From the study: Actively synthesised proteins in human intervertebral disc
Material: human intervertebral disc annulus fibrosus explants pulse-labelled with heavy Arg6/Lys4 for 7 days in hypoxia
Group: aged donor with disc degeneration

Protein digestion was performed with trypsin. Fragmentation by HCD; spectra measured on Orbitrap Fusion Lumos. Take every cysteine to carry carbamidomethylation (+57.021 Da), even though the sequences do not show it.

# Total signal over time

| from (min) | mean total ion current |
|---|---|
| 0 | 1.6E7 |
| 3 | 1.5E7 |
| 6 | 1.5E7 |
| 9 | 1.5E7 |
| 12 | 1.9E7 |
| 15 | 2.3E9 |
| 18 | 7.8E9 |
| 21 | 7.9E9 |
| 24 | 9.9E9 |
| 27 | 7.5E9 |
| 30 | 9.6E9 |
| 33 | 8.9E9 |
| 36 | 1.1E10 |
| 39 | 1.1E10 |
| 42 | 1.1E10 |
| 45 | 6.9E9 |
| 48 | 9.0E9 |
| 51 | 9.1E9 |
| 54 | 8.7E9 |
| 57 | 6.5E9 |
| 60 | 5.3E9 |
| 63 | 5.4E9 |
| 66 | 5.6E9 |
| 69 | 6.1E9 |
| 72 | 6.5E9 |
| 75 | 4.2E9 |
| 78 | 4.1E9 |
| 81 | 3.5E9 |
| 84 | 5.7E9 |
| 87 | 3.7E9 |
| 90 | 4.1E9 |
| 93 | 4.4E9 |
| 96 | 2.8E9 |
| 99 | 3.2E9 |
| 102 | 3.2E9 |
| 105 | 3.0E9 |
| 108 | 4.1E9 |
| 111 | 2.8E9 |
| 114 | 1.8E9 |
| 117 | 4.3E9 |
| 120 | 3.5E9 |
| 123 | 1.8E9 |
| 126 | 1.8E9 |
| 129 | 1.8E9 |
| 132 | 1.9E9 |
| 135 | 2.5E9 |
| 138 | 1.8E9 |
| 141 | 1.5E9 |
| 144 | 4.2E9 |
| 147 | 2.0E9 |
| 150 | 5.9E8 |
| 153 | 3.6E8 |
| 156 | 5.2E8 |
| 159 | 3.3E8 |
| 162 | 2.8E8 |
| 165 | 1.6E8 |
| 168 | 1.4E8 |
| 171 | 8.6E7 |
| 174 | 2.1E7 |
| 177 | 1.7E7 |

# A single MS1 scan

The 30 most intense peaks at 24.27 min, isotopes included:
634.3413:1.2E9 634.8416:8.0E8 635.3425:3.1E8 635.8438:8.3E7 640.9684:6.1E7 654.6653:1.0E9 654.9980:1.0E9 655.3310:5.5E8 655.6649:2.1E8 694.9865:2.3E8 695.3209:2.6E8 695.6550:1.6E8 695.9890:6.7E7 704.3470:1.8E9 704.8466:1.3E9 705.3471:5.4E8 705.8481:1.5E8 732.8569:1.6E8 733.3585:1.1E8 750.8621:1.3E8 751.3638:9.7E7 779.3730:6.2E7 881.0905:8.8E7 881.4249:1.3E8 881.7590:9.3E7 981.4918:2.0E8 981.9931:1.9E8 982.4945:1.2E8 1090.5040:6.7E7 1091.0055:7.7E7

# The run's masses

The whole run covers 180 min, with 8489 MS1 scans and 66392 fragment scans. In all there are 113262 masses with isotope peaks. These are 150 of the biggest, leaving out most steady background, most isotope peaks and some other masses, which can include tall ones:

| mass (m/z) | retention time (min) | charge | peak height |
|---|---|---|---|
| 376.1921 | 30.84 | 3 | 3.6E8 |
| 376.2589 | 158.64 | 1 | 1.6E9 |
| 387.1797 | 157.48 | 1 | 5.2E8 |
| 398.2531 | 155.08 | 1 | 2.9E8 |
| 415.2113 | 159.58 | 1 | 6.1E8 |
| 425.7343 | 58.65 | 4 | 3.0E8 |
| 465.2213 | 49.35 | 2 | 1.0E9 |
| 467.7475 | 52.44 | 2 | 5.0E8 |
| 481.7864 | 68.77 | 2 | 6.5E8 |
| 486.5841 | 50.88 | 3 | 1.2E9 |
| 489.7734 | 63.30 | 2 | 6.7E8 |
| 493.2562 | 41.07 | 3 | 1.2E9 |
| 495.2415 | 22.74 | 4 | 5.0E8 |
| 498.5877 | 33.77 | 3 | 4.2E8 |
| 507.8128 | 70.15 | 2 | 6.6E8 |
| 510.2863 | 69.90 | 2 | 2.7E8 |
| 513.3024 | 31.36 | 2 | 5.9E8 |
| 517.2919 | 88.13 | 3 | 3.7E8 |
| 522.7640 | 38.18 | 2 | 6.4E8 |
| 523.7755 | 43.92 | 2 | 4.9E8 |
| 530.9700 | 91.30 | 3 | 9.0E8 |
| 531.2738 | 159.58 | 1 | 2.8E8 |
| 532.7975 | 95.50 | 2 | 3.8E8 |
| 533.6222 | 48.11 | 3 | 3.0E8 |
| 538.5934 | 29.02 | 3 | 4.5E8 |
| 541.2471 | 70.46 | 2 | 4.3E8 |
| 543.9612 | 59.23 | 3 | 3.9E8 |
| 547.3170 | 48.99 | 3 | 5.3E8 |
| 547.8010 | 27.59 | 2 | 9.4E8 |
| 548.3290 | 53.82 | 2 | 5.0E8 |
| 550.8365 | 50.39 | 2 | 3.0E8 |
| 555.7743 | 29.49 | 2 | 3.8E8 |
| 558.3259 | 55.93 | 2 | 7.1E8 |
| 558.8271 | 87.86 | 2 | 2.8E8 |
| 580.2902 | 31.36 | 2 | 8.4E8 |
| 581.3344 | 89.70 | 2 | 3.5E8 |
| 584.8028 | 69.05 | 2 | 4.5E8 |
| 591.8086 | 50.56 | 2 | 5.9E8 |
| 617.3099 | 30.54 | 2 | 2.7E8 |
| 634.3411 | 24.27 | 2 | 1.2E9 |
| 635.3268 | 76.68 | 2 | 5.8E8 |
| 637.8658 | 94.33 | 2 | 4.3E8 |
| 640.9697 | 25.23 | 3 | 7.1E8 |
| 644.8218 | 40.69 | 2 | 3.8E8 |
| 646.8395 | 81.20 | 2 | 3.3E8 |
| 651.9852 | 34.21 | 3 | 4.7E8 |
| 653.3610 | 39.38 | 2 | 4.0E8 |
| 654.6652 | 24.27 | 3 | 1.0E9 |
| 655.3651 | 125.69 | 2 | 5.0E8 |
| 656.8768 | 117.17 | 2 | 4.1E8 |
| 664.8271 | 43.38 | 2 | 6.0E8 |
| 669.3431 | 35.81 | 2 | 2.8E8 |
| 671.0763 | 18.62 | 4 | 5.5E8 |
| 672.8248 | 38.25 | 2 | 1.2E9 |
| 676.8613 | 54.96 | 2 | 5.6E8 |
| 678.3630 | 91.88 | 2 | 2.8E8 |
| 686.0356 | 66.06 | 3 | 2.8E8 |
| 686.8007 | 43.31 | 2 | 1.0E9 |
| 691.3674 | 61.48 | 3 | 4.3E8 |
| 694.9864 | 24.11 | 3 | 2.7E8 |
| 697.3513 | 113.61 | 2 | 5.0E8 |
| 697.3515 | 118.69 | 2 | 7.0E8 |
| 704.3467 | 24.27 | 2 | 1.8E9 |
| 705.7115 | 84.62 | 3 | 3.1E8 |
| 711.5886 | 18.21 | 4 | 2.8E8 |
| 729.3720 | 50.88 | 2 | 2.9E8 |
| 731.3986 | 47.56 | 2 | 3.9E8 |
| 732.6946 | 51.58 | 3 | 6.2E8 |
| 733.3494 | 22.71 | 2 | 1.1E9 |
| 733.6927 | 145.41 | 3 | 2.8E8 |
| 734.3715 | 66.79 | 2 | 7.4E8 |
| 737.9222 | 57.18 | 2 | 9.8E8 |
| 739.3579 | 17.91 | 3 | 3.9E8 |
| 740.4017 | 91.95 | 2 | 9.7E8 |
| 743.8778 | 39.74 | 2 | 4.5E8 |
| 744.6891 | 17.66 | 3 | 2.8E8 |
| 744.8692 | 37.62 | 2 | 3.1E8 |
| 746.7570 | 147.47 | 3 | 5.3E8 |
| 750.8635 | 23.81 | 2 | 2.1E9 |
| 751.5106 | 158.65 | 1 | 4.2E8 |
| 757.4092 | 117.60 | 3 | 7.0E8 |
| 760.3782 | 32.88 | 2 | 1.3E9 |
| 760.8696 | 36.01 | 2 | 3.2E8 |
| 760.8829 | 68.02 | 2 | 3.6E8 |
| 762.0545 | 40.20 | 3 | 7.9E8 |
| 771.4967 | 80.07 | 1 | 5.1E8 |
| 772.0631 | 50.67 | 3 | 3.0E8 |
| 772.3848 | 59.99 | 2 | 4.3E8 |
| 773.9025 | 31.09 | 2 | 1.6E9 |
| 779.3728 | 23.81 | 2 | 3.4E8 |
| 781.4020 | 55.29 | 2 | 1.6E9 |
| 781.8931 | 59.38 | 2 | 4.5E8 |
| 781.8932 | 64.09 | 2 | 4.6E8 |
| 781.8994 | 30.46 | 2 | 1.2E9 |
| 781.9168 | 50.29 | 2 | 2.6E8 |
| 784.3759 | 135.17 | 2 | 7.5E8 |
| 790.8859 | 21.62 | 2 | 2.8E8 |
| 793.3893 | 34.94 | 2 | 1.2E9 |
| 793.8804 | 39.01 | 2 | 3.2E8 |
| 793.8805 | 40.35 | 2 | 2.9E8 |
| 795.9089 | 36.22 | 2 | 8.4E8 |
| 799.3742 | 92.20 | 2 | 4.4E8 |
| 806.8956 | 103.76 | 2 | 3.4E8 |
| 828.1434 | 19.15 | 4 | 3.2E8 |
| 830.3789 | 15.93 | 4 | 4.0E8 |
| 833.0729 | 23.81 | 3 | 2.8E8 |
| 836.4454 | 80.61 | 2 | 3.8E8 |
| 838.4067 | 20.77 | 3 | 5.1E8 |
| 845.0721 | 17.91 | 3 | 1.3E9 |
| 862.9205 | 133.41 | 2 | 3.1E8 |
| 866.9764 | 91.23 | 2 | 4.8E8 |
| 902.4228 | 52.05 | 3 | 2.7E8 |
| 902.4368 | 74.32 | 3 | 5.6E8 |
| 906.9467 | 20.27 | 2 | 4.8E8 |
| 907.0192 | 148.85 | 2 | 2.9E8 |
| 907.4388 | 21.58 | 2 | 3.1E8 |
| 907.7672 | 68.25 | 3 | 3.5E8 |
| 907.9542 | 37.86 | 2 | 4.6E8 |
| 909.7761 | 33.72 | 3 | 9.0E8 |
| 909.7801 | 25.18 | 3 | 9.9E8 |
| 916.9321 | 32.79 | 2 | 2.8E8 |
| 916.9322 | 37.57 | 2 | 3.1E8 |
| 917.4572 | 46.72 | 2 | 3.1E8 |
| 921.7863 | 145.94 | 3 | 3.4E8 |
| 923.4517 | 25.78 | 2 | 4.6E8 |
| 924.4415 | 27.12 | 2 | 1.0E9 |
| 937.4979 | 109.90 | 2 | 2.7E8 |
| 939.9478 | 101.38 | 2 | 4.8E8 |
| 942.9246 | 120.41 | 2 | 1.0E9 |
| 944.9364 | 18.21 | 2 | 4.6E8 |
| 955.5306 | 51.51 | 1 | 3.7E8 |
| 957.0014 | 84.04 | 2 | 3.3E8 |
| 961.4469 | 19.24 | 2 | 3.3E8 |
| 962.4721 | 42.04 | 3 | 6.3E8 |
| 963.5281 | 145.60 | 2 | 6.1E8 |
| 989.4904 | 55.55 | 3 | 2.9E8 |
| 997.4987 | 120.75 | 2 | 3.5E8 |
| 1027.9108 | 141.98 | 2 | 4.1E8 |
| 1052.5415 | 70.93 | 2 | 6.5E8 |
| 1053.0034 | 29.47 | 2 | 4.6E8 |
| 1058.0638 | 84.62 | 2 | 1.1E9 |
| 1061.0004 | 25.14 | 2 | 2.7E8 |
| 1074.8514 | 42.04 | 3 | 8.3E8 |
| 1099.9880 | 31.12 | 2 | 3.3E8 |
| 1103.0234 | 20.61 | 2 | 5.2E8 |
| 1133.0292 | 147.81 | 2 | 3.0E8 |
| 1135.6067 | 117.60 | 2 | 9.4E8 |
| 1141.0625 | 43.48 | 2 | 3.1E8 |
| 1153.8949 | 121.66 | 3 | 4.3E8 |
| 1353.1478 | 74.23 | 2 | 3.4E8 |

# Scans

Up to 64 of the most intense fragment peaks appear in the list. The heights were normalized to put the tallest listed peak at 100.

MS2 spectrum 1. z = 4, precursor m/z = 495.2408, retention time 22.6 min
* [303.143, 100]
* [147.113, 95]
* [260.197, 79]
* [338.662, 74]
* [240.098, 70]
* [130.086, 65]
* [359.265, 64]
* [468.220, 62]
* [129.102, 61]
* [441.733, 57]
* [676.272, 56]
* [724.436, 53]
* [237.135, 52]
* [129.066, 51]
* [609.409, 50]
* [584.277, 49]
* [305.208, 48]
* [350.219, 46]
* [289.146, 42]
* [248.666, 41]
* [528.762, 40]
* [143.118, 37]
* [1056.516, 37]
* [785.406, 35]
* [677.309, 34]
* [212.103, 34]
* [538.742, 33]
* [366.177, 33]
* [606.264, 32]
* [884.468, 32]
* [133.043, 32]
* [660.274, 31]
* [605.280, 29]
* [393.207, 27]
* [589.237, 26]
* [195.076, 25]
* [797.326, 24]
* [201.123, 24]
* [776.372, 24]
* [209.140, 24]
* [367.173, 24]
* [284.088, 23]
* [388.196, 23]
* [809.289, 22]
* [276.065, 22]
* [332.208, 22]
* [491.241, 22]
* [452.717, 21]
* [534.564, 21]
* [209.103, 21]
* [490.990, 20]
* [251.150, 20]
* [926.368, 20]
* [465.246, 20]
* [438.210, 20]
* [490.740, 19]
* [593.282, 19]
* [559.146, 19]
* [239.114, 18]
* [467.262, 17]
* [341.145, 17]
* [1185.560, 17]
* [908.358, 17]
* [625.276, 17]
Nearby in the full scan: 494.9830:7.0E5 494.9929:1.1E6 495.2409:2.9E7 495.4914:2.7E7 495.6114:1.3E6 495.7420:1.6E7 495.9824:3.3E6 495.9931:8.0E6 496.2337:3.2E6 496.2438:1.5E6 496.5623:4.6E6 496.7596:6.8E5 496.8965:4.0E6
Assigned peaks: y1 +K = 147.113, y2 +L = 260.197, y3 +V = 359.265, y4^2 +H = 248.666, y5 +I = 609.409, y5^2 = 305.208, y6 +D = 724.436, y7 +C = 884.468, y9 +GD = 1056.516, y9^2 = 528.762, y10 +E = 1185.560, y10^2 = 593.282, y1-H2O = 129.102, y1-NH3 = 130.086, y8-H2O^2 = 491.241, y10-H2O^2 = 584.277, b2-H2O = 239.114, b2-NH3 = 240.098, b3-NH3 = 341.145, b4-H2O = 468.220, b5-H2O = 605.280, b5-NH3 = 606.264, b5-H2O^2 = 303.143, b6-H2O^2 = 338.662, b7-NH3 = 776.372, b7-H2O^2 = 388.196, b8-H2O^2 = 452.717, b10-H2O^2 = 538.742, b12-H2O^2 = 676.272, prec-H2O^4 = 490.740, prec-NH3^4 = 490.990, int HA = 209.103, int HV-CO = 209.140, int HV = 237.135, int IH = 251.150, int DC = 276.065, int IHV = 350.219, int DIH = 366.177, int TQH = 367.173, int TQHA = 438.210, int DIHV = 465.246, imm C(cam) = 133.043
Peptide call: QQTQHAVEGDCDIHVLK (99%)

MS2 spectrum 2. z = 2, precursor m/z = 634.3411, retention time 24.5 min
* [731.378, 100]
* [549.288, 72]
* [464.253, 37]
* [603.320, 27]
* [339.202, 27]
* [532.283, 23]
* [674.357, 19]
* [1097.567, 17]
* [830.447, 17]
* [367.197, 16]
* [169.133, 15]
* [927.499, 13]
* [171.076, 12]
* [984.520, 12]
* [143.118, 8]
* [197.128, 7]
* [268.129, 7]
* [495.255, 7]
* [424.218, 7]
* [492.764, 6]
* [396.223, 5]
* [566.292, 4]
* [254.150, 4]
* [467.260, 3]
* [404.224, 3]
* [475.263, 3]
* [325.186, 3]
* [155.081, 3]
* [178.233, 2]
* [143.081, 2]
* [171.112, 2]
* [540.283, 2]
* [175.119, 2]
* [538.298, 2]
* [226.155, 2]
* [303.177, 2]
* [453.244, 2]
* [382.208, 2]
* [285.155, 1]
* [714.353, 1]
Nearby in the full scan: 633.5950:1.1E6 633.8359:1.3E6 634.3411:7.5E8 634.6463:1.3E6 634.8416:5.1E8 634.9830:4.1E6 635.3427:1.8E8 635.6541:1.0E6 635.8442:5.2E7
Assigned peaks: y1 +R = 175.119, y3 +GA = 303.177, y4 +T = 404.224, y5 +A = 475.263, y6 +G = 532.283, y7 +A = 603.320, y8 +A = 674.357, y9 +G = 731.378, y10 +V = 830.447, y11 +P = 927.499, y11^2 = 464.253, y12 +G = 984.520, y12^2 = 492.764, y13 +P(ox) = 1097.567, y13^2 = 549.288, b2 +GI = 171.112, y9-NH3 = 714.353, y13-H2O^2 = 540.283, a2 = 143.118, int AA = 143.081, int GP = 155.081, int PV-CO = 169.133, int P(ox)G = 171.076, int PV = 197.128, int GPV = 254.150, int P(ox)GP = 268.129, int PVGA = 325.186, int P(ox)GPV = 367.197, int PVGAA = 396.223, int P(ox)GPVG = 424.218, int PVGAAG = 453.244, int P(ox)GPVGA = 495.255
Peptide call: GIP(ox)GPVGAAGATGAR (90%)

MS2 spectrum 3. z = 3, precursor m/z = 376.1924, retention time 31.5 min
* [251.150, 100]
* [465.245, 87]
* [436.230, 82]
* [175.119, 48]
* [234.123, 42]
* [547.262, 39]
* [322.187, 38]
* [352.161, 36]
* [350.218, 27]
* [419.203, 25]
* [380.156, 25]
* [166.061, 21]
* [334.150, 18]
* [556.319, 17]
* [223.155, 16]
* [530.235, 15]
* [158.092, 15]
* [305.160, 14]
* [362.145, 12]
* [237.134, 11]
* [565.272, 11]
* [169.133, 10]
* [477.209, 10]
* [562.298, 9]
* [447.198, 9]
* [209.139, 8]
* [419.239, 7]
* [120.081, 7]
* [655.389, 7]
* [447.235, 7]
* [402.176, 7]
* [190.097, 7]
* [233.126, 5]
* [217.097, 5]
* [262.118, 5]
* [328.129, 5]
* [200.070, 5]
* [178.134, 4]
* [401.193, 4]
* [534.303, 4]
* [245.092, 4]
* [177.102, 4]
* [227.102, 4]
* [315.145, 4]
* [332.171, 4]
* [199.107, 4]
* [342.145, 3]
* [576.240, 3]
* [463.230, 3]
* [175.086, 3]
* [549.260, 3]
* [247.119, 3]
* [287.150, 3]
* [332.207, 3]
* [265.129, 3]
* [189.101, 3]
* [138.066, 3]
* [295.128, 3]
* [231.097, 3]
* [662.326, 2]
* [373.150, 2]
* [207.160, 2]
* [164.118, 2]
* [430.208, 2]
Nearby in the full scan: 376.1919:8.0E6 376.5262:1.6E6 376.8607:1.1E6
Assigned peaks: y1 +R = 175.119, y2 +F = 322.187, y3 +N = 436.230, y4 +E = 565.272, y5 +P = 662.326, b2 +LH = 251.150, b3 +V = 350.218, b4 +D = 465.245, b4^2 = 233.126, b5 +P = 562.298, y1-NH3 = 158.092, y2-NH3 = 305.160, y3-NH3 = 419.203, y4-H2O = 547.262, b3-H2O = 332.207, b4-H2O = 447.235, a2 = 223.155, a5 = 534.303, int PE-CO = 199.107, int HV-CO = 209.139, int PE = 227.102, int NF-CO = 234.123, int HV = 237.134, int NF = 262.118, int HVD = 352.161, imm F = 120.081
Peptide call: LHVDPENFR (99%)

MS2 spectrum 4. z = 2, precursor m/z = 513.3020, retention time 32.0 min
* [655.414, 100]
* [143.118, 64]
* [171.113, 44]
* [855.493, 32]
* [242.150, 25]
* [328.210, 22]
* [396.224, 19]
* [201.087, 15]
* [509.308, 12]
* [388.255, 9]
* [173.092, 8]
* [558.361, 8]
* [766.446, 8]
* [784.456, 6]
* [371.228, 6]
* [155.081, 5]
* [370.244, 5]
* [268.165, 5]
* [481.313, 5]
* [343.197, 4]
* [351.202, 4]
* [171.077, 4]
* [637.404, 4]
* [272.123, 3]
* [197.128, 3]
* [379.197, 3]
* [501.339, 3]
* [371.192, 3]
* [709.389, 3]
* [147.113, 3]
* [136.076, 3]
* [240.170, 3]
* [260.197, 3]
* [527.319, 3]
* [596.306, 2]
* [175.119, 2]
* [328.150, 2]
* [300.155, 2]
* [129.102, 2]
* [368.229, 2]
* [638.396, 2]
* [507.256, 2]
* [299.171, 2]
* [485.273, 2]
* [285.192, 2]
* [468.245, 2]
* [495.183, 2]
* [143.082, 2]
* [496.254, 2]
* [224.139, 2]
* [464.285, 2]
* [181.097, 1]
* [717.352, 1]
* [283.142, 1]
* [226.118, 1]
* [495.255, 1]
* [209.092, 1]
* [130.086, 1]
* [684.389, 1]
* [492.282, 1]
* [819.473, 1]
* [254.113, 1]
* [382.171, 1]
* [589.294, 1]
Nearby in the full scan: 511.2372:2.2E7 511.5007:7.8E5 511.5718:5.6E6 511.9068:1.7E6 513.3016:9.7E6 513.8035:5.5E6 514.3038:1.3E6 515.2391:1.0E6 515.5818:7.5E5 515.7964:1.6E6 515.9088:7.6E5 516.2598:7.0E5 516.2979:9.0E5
Assigned peaks: y1 +K = 147.113, y2 +L = 260.197, y3 +Q = 388.255, y4 +I = 501.339, y5 +G = 558.361, y6 +P = 655.414, y6^2 = 328.210, y7 +E = 784.456, y8 +A = 855.493, b2 +AV = 171.113, b3 +A = 242.150, b4 +E = 371.192, b5 +P = 468.245, y1-H2O = 129.102, y1-NH3 = 130.086, y3-H2O = 370.244, y3-NH3 = 371.228, y7-H2O = 766.446, b3-H2O = 224.139, b6-H2O = 507.256, a2 = 143.118, a4 = 343.197, int PG = 155.081, int AE-CO = 173.092, int AE = 201.087, int PGI = 268.165, int GIQ = 299.171, int VAE = 300.155, int PGIQ = 396.224, int PGIQL = 509.308
Peptide call: AVAEPGIQLK (99%)

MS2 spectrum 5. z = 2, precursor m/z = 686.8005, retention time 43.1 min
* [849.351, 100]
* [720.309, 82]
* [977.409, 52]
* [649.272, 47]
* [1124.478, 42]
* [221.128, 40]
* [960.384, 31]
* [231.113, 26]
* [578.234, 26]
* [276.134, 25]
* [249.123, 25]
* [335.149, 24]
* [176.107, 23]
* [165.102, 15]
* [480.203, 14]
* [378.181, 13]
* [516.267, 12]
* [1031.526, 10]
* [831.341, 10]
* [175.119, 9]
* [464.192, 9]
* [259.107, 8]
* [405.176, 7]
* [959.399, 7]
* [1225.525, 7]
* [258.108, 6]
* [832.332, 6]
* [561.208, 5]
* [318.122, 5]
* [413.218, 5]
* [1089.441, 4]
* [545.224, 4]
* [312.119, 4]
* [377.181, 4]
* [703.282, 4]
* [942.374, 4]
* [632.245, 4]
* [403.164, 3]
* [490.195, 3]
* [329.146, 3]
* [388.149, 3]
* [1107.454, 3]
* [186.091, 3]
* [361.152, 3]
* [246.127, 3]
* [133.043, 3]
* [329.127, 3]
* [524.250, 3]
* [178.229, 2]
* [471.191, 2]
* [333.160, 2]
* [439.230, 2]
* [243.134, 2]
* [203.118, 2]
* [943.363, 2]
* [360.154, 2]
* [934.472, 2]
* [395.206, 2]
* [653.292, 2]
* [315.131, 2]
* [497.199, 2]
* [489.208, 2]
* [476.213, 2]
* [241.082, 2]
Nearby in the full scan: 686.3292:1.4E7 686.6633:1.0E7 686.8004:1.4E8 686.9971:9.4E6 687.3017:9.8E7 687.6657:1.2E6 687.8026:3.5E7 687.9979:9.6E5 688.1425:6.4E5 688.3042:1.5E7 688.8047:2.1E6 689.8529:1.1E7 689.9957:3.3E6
Assigned peaks: y1 +R = 175.119, y2 +C = 335.149, y3 +E = 464.192, y4 +N = 578.234, y5 +A = 649.272, y6 +A = 720.309, y7 +E = 849.351, y8 +Q = 977.409, y8^2 = 489.208, y9 +F = 1124.478, y10 +T = 1225.525, b2 +FT = 249.123, b4 +FQ = 524.250, b5 +E = 653.292, y2-NH3 = 318.122, y4-NH3 = 561.208, y5-NH3 = 632.245, y6-NH3 = 703.282, y7-H2O = 831.341, y7-NH3 = 832.332, y8-H2O = 959.399, y8-NH3 = 960.384, y8-H2O^2 = 480.203, y9-NH3 = 1107.454, b2-H2O = 231.113, b3-H2O = 378.181, a2 = 221.128, int QE = 258.108, int FQ = 276.134, int ANE = 315.131, int QEA = 329.146, int TFQ = 377.181, int FQE = 405.176, int FQEA = 476.213, imm C(cam) = 133.043
Peptide call: FTFQEAANECR (99%)

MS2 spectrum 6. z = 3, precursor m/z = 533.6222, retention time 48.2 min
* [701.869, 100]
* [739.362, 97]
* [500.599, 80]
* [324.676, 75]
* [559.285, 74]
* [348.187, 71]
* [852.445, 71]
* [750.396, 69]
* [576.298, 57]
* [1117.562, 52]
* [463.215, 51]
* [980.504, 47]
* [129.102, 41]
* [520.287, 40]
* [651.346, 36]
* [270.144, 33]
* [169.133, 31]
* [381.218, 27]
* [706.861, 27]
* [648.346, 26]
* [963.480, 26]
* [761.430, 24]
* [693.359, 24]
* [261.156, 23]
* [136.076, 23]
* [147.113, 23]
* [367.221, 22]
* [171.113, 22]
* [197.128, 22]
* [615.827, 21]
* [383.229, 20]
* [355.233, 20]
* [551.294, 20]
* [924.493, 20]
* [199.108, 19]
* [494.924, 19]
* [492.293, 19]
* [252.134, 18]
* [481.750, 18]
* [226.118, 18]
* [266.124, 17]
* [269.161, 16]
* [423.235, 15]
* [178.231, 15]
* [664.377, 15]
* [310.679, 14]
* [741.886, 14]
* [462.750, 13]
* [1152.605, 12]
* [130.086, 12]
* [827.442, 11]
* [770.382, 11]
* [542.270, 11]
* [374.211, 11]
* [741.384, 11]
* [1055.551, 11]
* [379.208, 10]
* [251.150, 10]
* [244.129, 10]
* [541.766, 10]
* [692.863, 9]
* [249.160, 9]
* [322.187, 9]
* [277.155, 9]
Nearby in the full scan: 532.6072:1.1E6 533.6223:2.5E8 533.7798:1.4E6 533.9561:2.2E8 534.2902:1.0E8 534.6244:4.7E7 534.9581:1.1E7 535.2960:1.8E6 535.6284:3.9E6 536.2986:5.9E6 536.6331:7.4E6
Assigned peaks: y1 +K = 147.113, y2 +N = 261.156, y3 +S = 348.187, y4 +D = 463.215, y5 +L = 576.298, y6 +Y = 739.362, y7 +L = 852.445, y8 +Q = 980.504, y9 +H = 1117.562, y9^2 = 559.285, y10^2 +I = 615.827, y11^2 +A = 651.346, y12^2 +T = 701.869, y13^2 +P = 750.396, y13^3 = 500.599, b2 +VP = 197.128, b7^2 = 374.211, y1-H2O = 129.102, y1-NH3 = 130.086, y2-NH3 = 244.129, y8-NH3 = 963.480, y8-H2O^2 = 481.750, y12-H2O^2 = 692.863, y12-NH3^2 = 693.359, y13-H2O^2 = 741.384, y13-NH3^2 = 741.886, a2 = 169.133, int PT-CO = 171.113, int PT = 199.108, int LY-CO = 249.160, int IH = 251.150, int PTA-H2O = 252.134, int HQ = 266.124, int PTA = 270.144, int LY = 277.155, int AIH = 322.187, int IHQ = 379.208, int PTAI = 383.229, int TAIH = 423.235, int IHQL = 492.293, int PTAIH = 520.287, int HQLY = 542.270, int PTAIHQ = 648.346, imm Y = 136.076
Peptide call: VPTAIHQLYLDSNK (99%)

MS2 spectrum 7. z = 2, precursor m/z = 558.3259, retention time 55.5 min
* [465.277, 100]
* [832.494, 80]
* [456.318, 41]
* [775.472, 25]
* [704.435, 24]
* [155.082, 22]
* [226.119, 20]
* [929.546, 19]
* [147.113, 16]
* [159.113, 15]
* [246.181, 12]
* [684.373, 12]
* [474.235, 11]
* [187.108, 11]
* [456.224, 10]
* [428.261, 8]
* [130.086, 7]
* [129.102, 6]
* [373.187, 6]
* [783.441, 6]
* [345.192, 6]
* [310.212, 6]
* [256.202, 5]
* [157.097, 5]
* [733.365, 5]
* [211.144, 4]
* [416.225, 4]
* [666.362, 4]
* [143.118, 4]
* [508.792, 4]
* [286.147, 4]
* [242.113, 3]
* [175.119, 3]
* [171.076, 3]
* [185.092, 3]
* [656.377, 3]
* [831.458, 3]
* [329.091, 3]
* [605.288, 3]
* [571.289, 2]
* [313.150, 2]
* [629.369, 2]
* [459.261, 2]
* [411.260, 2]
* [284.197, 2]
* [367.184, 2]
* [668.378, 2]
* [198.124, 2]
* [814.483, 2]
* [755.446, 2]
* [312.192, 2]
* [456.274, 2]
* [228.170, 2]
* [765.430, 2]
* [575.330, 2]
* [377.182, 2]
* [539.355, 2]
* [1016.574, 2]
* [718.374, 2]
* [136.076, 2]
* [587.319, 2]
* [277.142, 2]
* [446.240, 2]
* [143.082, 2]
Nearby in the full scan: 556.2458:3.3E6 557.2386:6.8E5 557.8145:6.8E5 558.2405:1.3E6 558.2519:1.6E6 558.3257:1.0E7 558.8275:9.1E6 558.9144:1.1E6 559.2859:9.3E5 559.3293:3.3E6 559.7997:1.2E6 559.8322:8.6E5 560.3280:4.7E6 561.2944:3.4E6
Assigned peaks: y1 +K = 147.113, y2 +V = 246.181, y4 +PL = 456.318, y6 +FT = 704.435, y7 +A = 775.472, y8 +G = 832.494, y9 +P = 929.546, y9^2 = 465.277, y10 +S = 1016.574, y10^2 = 508.792, b2 +VS = 187.108, y1-H2O = 129.102, y1-NH3 = 130.086, y2-H2O = 228.170, y5-H2O = 539.355, y8-H2O = 814.483, y9-H2O^2 = 456.274, a2 = 159.113, int PG = 155.082, int SP-CO = 157.097, int SP = 185.092, int PL = 211.144, int PGA = 226.119, int SPG = 242.113, int PLV = 310.212, int TPL = 312.192, int SPGA = 313.150, int PGAF = 373.187, int GAFT = 377.182, int TPLV = 411.260, int FTPL = 459.261, int PGAFT = 474.235, int PGAFTP = 571.289
Peptide call: VSPGAFTPLVK (99%)

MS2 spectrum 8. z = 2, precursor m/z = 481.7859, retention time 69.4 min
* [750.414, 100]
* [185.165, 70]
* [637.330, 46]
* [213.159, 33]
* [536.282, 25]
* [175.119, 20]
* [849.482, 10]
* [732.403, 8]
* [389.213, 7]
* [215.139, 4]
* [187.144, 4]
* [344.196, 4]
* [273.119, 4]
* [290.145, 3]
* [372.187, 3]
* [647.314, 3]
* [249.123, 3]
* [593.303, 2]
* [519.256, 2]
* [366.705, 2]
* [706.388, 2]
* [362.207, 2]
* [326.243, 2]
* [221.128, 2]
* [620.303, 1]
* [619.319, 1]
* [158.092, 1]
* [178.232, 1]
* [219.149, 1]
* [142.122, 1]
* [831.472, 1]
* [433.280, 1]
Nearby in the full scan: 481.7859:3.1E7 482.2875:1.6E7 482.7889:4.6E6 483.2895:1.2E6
Assigned peaks: y1 +R = 175.119, y2 +D = 290.145, y3 +V = 389.213, y4 +F = 536.282, y5 +T = 637.330, y6 +L = 750.414, y7 +V = 849.482, b2 +LV = 213.159, b3 +L = 326.243, y1-NH3 = 158.092, y2-NH3 = 273.119, y3-NH3 = 372.187, y4-NH3 = 519.256, y5-H2O = 619.319, y5-NH3 = 620.303, y6-H2O = 732.403, y6-H2O^2 = 366.705, y7-H2O = 831.472, a2 = 185.165, int LT-CO = 187.144, int LT = 215.139, int TF-CO = 221.128, int TF = 249.123, int LTF-H2O = 344.196, int LTF = 362.207
Peptide call: LVLTFVDR (99%)

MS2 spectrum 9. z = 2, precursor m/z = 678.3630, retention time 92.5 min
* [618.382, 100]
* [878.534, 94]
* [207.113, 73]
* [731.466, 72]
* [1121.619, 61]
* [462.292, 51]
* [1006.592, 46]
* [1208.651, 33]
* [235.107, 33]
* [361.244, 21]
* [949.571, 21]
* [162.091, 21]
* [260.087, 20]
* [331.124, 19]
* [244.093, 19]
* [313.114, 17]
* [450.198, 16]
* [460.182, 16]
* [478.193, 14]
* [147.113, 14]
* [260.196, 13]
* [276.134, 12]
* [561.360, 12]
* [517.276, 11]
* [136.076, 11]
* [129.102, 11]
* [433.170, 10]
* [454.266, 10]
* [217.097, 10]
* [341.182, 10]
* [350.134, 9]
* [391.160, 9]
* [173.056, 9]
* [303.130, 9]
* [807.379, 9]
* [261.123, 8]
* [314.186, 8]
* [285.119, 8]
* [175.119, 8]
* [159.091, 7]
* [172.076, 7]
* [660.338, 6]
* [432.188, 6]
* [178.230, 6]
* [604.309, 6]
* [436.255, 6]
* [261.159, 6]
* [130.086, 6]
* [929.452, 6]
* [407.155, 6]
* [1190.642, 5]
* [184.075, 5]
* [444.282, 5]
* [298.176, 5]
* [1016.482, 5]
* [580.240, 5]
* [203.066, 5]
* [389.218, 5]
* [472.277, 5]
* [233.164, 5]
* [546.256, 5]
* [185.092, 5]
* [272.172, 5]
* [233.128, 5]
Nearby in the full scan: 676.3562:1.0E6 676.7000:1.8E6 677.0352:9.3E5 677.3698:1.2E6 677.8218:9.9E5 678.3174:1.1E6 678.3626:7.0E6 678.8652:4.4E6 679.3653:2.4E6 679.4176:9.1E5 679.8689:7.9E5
Assigned peaks: y1 +K = 147.113, y2 +L = 260.196, y3 +T = 361.244, y4 +T = 462.292, y5 +V = 561.360, y6 +G = 618.382, y7 +L = 731.466, y8 +F = 878.534, y9 +A = 949.571, y10 +G = 1006.592, y11 +D = 1121.619, y12 +S = 1208.651, b2 +FS = 235.107, b3 +D = 350.134, b4 +G = 407.155, b5 +A = 478.193, y1-H2O = 129.102, y1-NH3 = 130.086, y4-H2O = 444.282, y12-H2O = 1190.642, b2-H2O = 217.097, b5-H2O = 460.182, a2 = 207.113, a5 = 450.198, int DG = 173.056, int SD = 203.066, int FL-CO = 233.164, int DGA = 244.093, int SDG = 260.087, int FL = 261.159, int GAF = 276.134, int SDGA = 331.124, int GAFL = 389.218, int DGAF = 391.160
Peptide call: FSDGAFLGVTTLK (99%)

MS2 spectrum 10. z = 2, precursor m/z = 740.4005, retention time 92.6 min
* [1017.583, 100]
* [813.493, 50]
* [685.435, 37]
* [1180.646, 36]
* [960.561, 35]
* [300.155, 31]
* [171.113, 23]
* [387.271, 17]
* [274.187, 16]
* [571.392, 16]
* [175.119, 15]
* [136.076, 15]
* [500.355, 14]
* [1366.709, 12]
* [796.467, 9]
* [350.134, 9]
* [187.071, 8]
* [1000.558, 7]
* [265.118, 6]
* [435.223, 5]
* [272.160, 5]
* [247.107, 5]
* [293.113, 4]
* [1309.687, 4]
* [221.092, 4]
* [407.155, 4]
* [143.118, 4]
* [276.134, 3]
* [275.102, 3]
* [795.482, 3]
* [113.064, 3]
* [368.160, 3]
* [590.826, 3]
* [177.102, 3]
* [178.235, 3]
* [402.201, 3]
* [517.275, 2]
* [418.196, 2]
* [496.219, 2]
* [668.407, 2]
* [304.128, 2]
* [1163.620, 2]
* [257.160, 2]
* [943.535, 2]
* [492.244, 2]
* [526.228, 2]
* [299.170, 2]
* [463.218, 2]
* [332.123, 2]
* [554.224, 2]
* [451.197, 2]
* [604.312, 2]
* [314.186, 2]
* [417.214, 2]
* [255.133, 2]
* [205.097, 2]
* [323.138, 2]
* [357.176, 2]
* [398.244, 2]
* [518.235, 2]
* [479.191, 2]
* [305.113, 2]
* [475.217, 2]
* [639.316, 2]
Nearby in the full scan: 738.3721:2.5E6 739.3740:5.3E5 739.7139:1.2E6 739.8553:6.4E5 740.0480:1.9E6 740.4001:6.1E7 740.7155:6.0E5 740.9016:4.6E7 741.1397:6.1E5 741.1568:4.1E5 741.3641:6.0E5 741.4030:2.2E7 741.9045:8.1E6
Assigned peaks: y1 +R = 175.119, y2 +V = 274.187, y3 +I = 387.271, y4 +L = 500.355, y5 +A = 571.392, y6 +N = 685.435, y7 +Q = 813.493, y8 +F = 960.561, y9 +G = 1017.583, y10 +Y = 1180.646, y10^2 = 590.826, y11 +E = 1309.687, y12 +G = 1366.709, b2 +LG = 171.113, b3 +E = 300.155, b4 +Y = 463.218, y2-NH3 = 257.160, y6-NH3 = 668.407, y7-NH3 = 796.467, y8-NH3 = 943.535, y9-NH3 = 1000.558, y10-NH3 = 1163.620, a2 = 143.118, a3 = 272.160, a4 = 435.223, int GF-CO = 177.102, int GE = 187.071, int GF = 205.097, int YG = 221.092, int EY-CO = 265.118, int EY-H2O = 275.102, int FQ = 276.134, int EY = 293.113, int NAL = 299.170, int GEY-H2O = 332.123, int GEY = 350.134, int YGF = 368.160, int GEYG = 407.155, int YGFQ = 496.219, imm Y = 136.076
Peptide call: LGEYGFQNALIVR (99%)

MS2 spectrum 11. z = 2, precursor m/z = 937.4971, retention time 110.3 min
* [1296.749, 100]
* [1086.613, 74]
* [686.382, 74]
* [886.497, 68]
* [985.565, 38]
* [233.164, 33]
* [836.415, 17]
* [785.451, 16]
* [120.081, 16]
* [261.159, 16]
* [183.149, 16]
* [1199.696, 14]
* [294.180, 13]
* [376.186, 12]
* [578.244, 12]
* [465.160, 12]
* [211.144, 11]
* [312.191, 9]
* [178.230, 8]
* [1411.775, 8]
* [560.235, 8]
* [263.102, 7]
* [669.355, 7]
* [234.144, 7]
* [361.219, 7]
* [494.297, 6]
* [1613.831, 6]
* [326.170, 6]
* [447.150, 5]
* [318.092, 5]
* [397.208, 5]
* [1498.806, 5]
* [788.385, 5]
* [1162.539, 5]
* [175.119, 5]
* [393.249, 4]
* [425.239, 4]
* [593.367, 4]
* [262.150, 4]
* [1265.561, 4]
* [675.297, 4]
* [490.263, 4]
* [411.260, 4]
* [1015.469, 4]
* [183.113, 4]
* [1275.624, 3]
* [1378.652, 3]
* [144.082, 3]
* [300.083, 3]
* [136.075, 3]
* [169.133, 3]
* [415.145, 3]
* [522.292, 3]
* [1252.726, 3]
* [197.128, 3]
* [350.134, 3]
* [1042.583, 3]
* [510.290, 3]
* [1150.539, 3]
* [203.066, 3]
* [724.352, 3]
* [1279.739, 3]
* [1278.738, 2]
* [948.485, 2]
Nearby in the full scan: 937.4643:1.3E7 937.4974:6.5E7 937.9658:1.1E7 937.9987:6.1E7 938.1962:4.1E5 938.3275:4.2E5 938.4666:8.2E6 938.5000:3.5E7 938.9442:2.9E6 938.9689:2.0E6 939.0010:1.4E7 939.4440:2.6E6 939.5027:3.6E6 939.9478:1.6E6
Assigned peaks: y1 +R = 175.119, y2 +S = 262.150, y3 +V = 361.219, y4 +E = 490.263, y6 +PV = 686.382, y7 +V = 785.451, y8 +T = 886.497, y9 +V = 985.565, y10 +T = 1086.613, y11 +I = 1199.696, y12 +P = 1296.749, y13 +D = 1411.775, y14 +S = 1498.806, y15 +D = 1613.831, b2 +LF = 261.159, b3 +D = 376.186, b5 +SD = 578.244, b6 +P = 675.297, b7 +I = 788.385, y6-NH3 = 669.355, y12-H2O = 1278.738, b5-H2O = 560.235, a2 = 233.164, int VP-CO = 169.133, int PI-CO = 183.149, int VP = 197.128, int DS = 203.066, int PI = 211.144, int FD = 263.102, int PIT-H2O = 294.180, int DSD-H2O = 300.083, int PIT = 312.191, int DSD = 318.092, int DPI = 326.170, int FDS = 350.134, int PITV = 411.260, int DSDP = 415.145, int VPVE = 425.239, int FDSD = 465.160, imm F = 120.081, y12-H2O+i = 1279.739
Peptide call: LFDSDPITVTVPVEVSR (99%)

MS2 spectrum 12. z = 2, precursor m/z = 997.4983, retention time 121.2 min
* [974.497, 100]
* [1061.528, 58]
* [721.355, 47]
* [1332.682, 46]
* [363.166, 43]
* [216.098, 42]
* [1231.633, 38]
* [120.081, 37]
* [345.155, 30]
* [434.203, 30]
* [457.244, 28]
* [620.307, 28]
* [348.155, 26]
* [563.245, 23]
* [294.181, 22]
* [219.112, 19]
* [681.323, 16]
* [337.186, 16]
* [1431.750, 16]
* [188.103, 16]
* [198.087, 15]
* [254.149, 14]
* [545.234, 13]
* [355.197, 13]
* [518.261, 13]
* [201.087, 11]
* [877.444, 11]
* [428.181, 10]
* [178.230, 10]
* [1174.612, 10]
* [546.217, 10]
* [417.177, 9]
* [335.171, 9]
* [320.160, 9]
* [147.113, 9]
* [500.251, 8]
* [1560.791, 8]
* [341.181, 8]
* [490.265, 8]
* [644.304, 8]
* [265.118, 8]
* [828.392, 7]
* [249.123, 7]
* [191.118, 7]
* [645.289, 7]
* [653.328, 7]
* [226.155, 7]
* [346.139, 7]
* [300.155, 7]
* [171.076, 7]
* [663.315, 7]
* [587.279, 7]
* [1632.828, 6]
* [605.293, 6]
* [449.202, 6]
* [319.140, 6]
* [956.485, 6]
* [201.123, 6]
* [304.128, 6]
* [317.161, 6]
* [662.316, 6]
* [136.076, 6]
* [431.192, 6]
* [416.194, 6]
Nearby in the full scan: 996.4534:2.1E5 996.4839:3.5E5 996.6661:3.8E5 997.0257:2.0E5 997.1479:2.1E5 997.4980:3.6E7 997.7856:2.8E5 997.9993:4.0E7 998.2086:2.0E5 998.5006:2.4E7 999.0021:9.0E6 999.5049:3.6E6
Assigned peaks: y1 +K = 147.113, y2 +F = 294.181, y3 +Y = 457.244, y4 +Y = 620.307, y5 +T = 721.355, y7 +GV = 877.444, y8 +P = 974.497, y9 +S = 1061.528, y10 +L = 1174.612, y11 +G = 1231.633, y12 +T = 1332.682, y13 +V = 1431.750, y14 +E = 1560.791, b2 +NT = 216.098, b3 +F = 363.166, b4 +A = 434.203, b5 +E = 563.245, b6 +V = 662.316, y8-H2O = 956.485, b2-H2O = 198.087, b3-H2O = 345.155, b3-NH3 = 346.139, b4-H2O = 416.194, b4-NH3 = 417.177, b5-H2O = 545.234, b5-NH3 = 546.217, b6-H2O = 644.304, b6-NH3 = 645.289, a2 = 188.103, a3 = 335.171, int FA-CO = 191.118, int AE = 201.087, int VT = 201.123, int FA = 219.112, int TF = 249.123, int PGV = 254.149, int TY = 265.118, int AEV = 300.155, int TFA = 320.160, int SPGV = 341.181, int FAE = 348.155, int GLSP = 355.197, int TYY = 428.181, int TFAE = 449.202, int PGVTY = 518.261, int PGVTYY = 681.323, imm F = 120.081, imm Y = 136.076
Peptide call: NTFAEVTGLSPGVTYYFK (99%)

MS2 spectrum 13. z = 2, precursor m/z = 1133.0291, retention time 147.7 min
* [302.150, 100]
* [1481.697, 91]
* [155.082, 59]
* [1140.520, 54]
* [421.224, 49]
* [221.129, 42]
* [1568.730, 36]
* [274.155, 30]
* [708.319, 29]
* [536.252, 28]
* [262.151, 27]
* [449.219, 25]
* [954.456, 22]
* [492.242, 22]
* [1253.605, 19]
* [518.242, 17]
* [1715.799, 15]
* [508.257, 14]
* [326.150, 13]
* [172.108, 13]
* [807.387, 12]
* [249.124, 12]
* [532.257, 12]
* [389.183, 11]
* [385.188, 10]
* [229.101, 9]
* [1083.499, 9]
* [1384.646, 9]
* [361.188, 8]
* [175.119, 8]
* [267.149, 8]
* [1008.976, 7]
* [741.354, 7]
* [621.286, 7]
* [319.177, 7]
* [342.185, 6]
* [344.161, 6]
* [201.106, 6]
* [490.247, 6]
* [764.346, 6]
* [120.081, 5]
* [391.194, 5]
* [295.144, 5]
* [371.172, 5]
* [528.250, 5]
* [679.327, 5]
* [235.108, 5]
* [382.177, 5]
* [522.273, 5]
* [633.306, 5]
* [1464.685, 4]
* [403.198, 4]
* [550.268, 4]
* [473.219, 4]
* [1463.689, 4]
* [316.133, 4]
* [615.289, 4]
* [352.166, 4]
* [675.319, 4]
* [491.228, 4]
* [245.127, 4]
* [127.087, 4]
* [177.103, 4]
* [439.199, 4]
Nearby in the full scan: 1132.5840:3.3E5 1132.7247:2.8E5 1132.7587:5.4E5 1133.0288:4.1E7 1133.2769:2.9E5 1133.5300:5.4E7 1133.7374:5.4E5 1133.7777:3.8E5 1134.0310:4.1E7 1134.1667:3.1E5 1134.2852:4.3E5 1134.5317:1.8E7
Assigned peaks: y1 +R = 175.119, y2 +S = 262.151, y3 +E = 391.194, y4 +T = 492.242, y5 +E = 621.286, y6 +S = 708.319, y7 +V = 807.387, y8 +F = 954.456, y9 +E = 1083.499, y10 +G = 1140.520, y11 +L = 1253.605, y12 +M = 1384.646, y13 +P = 1481.697, y13^2 = 741.354, y14 +S = 1568.730, y15 +F = 1715.799, y18^2 +PGF = 1008.976, b2 +TF = 249.124, b4 +PG = 403.198, b5 +F = 550.268, y2-NH3 = 245.127, y13-H2O = 1463.689, y13-NH3 = 1464.685, b4-H2O = 385.188, b5-H2O = 532.257, b6-H2O = 679.327, a2 = 221.129, a5 = 522.273, int PG-CO = 127.087, int PG = 155.082, int PM-CO = 201.106, int PM = 229.101, int FS = 235.108, int FF-CO = 267.149, int FF = 295.144, int FPG = 302.150, int SPM = 316.133, int PML = 342.185, int GFF = 352.166, int FFS = 382.177, int GFFS = 439.199, int FPGF = 449.219, int PMLGE = 528.250, int PGFFS = 536.252, int PGFFSP = 633.306, int PMLGEF = 675.319, imm F = 120.081
Peptide call: TFPGFFSPMLGEFVSETESR (99%)

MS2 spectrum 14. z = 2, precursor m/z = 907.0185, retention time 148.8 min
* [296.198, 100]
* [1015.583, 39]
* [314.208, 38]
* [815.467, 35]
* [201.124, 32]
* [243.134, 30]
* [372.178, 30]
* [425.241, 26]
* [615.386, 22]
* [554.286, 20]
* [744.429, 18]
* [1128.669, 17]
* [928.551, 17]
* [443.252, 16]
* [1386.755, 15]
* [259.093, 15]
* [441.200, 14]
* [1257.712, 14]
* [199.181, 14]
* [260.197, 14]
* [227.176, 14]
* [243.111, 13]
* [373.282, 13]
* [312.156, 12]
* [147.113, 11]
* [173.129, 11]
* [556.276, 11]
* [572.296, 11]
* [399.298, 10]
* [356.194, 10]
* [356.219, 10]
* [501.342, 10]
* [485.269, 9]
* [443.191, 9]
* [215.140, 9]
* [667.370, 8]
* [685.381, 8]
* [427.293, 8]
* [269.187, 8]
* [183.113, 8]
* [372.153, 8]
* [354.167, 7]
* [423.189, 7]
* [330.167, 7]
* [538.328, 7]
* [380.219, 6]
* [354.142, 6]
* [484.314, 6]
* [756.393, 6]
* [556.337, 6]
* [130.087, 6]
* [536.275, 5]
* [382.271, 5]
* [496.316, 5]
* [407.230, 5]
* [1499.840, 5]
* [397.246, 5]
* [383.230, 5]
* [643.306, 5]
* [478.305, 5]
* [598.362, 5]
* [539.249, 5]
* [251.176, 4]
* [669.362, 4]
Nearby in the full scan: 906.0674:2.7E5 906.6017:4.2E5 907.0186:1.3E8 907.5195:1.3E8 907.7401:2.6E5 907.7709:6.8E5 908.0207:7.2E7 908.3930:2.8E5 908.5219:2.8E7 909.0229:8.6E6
Assigned peaks: y1 +K = 147.113, y2 +L = 260.197, y3 +L = 373.282, y4 +Q = 501.342, y5 +N = 615.386, y6 +E = 744.429, y7 +A = 815.467, y8 +L = 928.551, y9 +S = 1015.583, y10 +L = 1128.669, y11 +E = 1257.712, y12 +E = 1386.755, y13 +L = 1499.840, b2 +LS = 201.124, b3 +L = 314.208, b4 +L = 427.293, b5 +E = 556.337, b6 +E = 685.381, y1-NH3 = 130.087, y4-NH3 = 484.314, y5-NH3 = 598.362, b2-H2O = 183.113, b3-H2O = 296.198, b5-H2O = 538.328, b6-H2O = 667.370, a2 = 173.129, a4 = 399.298, int LL-CO = 199.181, int LE-CO = 215.140, int LL = 227.176, int NQ = 243.111, int LE = 243.134, int EE = 259.093, int ELS-H2O = 312.156, int ELS = 330.167, int ENQ-H2O = 354.142, int LEE-H2O = 354.167, int NQL = 356.194, int LLE = 356.219, int ENQ = 372.153, int LEE = 372.178, int AENQ = 443.191, int SLLE = 443.252
Peptide call: LSLLEELSLAENQLLK (99%)

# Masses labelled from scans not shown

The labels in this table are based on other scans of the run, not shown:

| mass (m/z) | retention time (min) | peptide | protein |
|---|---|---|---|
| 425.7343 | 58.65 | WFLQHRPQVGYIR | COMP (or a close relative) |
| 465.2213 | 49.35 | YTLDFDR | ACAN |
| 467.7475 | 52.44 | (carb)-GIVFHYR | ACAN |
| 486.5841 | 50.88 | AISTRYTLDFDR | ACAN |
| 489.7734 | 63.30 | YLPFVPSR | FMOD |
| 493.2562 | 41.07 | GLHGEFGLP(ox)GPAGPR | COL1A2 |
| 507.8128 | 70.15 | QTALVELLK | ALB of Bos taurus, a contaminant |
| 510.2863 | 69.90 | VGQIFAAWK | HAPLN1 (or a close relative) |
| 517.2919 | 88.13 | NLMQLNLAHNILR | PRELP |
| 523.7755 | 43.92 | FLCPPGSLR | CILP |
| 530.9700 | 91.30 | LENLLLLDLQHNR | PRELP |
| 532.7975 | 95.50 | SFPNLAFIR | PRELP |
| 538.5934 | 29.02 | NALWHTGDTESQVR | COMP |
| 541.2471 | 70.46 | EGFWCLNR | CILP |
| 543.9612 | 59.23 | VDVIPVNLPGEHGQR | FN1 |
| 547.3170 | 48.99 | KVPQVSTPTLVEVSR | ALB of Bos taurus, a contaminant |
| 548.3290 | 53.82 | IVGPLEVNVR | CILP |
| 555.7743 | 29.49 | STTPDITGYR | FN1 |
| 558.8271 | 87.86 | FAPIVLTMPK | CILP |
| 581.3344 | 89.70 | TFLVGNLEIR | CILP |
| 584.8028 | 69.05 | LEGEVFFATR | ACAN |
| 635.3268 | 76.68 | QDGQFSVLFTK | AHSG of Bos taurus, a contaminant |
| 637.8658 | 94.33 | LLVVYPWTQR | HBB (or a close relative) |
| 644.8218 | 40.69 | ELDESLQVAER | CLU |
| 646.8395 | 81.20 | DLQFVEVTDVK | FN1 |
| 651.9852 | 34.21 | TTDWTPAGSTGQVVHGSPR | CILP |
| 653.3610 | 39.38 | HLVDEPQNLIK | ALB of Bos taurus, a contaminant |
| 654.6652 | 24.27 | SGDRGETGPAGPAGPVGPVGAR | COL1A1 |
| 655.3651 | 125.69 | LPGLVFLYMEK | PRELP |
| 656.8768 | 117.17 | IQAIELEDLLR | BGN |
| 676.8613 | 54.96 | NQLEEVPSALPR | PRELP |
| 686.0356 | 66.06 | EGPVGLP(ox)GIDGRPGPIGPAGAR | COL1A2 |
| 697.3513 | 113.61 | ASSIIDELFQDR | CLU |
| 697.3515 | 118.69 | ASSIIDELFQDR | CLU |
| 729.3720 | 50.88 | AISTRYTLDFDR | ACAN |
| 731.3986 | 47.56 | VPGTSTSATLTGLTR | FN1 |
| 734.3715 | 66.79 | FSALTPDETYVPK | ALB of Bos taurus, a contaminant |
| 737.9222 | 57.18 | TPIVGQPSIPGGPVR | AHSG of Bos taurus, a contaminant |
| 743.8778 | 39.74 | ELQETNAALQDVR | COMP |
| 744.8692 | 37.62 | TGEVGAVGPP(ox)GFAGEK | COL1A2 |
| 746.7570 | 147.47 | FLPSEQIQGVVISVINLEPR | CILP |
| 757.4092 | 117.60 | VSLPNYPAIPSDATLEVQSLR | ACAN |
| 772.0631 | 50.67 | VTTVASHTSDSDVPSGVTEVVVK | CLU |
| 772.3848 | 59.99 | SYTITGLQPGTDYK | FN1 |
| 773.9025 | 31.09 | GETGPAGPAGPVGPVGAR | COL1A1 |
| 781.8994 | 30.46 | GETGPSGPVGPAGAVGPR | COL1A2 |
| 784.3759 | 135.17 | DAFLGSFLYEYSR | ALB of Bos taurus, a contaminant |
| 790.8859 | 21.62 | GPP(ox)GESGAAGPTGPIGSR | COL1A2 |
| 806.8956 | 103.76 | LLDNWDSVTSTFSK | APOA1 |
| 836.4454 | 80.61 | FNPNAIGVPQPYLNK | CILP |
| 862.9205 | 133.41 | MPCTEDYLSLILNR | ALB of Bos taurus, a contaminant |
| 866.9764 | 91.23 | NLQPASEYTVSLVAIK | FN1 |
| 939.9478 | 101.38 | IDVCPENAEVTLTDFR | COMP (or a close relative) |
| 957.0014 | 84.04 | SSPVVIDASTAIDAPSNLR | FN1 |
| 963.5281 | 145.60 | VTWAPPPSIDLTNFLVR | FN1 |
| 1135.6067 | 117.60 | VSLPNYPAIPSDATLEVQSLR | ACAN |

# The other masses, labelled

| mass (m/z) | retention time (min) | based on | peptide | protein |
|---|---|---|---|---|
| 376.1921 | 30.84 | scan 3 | LHVDPENFR | HBB (or a close relative) |
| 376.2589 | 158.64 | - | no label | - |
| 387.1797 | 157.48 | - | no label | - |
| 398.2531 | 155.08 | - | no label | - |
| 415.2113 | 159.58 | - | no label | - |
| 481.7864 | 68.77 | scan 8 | LVLTFVDR | CILP |
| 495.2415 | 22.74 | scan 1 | QQTQHAVEGDCDIHVLK | AHSG of Bos taurus, a contaminant |
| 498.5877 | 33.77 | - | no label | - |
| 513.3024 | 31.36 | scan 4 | AVAEPGIQLK | COMP (or a close relative) |
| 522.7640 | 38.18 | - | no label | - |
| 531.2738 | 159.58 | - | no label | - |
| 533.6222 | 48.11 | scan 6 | VPTAIHQLYLDSNK | PRELP |
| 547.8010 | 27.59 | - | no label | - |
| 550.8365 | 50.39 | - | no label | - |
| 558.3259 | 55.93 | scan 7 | VSPGAFTPLVK | DCN |
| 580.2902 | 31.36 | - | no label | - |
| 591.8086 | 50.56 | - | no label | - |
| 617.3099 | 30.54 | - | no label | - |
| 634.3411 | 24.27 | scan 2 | GIP(ox)GPVGAAGATGAR | COL1A2 |
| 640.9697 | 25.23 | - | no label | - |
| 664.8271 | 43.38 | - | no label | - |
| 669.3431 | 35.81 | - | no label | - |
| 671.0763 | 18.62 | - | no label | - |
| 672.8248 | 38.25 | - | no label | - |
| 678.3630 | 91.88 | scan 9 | FSDGAFLGVTTLK | CHAD |
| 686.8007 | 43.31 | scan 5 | FTFQEAANECR | ACAN |
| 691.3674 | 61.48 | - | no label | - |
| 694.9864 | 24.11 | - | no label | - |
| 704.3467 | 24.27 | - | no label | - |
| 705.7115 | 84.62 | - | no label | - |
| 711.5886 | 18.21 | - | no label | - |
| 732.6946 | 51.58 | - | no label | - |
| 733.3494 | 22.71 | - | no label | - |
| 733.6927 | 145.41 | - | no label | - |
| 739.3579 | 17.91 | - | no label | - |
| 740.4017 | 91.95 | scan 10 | LGEYGFQNALIVR | ALB of Bos taurus, a contaminant |
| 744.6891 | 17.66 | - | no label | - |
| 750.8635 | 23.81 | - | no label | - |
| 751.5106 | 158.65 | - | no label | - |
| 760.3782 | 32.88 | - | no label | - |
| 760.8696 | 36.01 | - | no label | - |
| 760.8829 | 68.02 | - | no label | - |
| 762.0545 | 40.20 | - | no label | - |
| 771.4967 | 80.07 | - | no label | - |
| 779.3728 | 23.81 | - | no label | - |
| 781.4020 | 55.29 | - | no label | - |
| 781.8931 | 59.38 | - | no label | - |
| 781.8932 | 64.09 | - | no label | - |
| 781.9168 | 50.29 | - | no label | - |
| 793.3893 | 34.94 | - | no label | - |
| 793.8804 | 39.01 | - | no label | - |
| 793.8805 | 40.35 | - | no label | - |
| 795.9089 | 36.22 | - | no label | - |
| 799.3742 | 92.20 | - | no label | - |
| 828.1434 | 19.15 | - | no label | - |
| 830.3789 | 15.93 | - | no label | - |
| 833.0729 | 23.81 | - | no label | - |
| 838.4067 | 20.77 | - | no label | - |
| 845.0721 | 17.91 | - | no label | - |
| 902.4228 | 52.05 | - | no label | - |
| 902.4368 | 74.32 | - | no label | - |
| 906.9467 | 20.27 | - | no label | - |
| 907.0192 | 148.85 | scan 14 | LSLLEELSLAENQLLK | OGN |
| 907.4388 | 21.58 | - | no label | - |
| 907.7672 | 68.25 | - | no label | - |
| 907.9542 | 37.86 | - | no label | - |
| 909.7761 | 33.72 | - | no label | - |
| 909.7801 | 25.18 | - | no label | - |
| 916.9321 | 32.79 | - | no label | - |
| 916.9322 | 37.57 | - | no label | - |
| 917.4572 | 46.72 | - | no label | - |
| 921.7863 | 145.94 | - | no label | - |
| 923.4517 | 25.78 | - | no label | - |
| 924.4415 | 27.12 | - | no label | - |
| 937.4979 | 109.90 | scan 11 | LFDSDPITVTVPVEVSR | CLU |
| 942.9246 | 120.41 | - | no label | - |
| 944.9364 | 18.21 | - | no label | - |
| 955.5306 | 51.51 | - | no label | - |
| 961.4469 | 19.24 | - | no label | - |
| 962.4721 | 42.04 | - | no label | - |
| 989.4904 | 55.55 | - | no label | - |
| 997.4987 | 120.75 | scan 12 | NTFAEVTGLSPGVTYYFK | FN1 |
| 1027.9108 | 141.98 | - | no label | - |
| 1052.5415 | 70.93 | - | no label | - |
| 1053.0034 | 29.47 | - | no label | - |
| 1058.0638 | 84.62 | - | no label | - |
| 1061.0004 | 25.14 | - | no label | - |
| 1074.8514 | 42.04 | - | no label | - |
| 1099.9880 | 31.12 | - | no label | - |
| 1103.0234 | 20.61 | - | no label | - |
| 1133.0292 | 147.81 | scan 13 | TFPGFFSPMLGEFVSETESR | FGA |
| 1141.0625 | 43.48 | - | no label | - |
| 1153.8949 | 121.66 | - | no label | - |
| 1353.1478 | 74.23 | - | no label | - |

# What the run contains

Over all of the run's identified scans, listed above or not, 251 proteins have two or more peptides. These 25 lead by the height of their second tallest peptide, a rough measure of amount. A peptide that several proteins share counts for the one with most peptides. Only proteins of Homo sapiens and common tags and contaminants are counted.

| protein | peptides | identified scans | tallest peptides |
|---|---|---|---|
| Collagen alpha-2(I) chain (COL1A2, P08123) | 29 | 64 | 1.5E9 1.2E9 1.2E9 |
| Aggrecan core protein (ACAN, P16112) | 70 | 454 | 1.2E9 1.0E9 1.0E9 |
| Collagen alpha-1(I) chain (COL1A1, P02452) | 27 | 85 | 1.6E9 1.0E9 2.2E8 |
| Albumin (ALB, P02769, Bos taurus), a common contaminant | 58 | 333 | 9.7E8 8.2E8 7.5E8 |
| Alpha-2-HS-glycoprotein (AHSG, P12763, Bos taurus), a common contaminant | 20 | 115 | 9.8E8 5.8E8 5.0E8 |
| Prolargin (PRELP, P51888) | 77 | 399 | 9.0E8 5.6E8 5.0E8 |
| Fibronectin (FN1, P02751) | 171 | 733 | 6.1E8 5.3E8 4.8E8 |
| Cartilage intermediate layer protein 1 (CILP, O75339) | 85 | 366 | 6.5E8 5.3E8 5.0E8 |
| Cartilage oligomeric matrix protein (COMP, P49747) | 76 | 374 | 5.9E8 4.8E8 4.5E8 |
| Clusterin (CLU, P10909) | 50 | 260 | 7.0E8 3.8E8 3.4E8 |
| Hemoglobin subunit beta (HBB, P68871) | 23 | 94 | 4.3E8 3.6E8 1.2E8 |
| Biglycan (BGN, P21810) | 36 | 148 | 4.1E8 2.6E8 1.4E8 |
| Decorin (DCN, P07585) | 33 | 189 | 7.1E8 2.4E8 2.3E8 |
| Hemoglobin subunit alpha (HBA1, P69905) | 19 | 84 | 2.9E8 2.4E8 2.2E8 |
| Alpha-1-antiproteinase (SERPINA1, P34955, Bos taurus), a common contaminant | 24 | 66 | 2.4E8 2.4E8 1.7E8 |
| Collagen alpha-1(III) chain (COL3A1, P02461) | 11 | 24 | 2.9E8 2.3E8 1.8E8 |
| Fibromodulin (FMOD, Q06828) | 28 | 140 | 6.7E8 2.2E8 1.7E8 |
| Hyaluronan and proteoglycan link protein 1 (HAPLN1, P10915) | 26 | 115 | 2.7E8 2.2E8 1.5E8 |
| Mimecan (OGN, P20774) | 20 | 74 | 2.9E8 2.1E8 2.0E8 |
| Apolipoprotein A-I (APOA1, P02647) | 25 | 107 | 3.4E8 1.8E8 1.5E8 |
| Fibrinogen gamma chain (FGG, P02679) | 33 | 118 | 2.1E8 1.5E8 1.4E8 |
| Lactadherin (MFGE8, Q08431) | 33 | 98 | 2.4E8 1.1E8 7.6E7 |
| Chondroadherin (CHAD, O15335) | 25 | 98 | 2.8E8 1.1E8 1.1E8 |
| Lumican (LUM, P51884) | 15 | 54 | 1.2E8 1.1E8 7.8E7 |
| Fibrinogen beta chain (FGB, P02675) | 26 | 111 | 1.0E8 1.0E8 9.2E7 |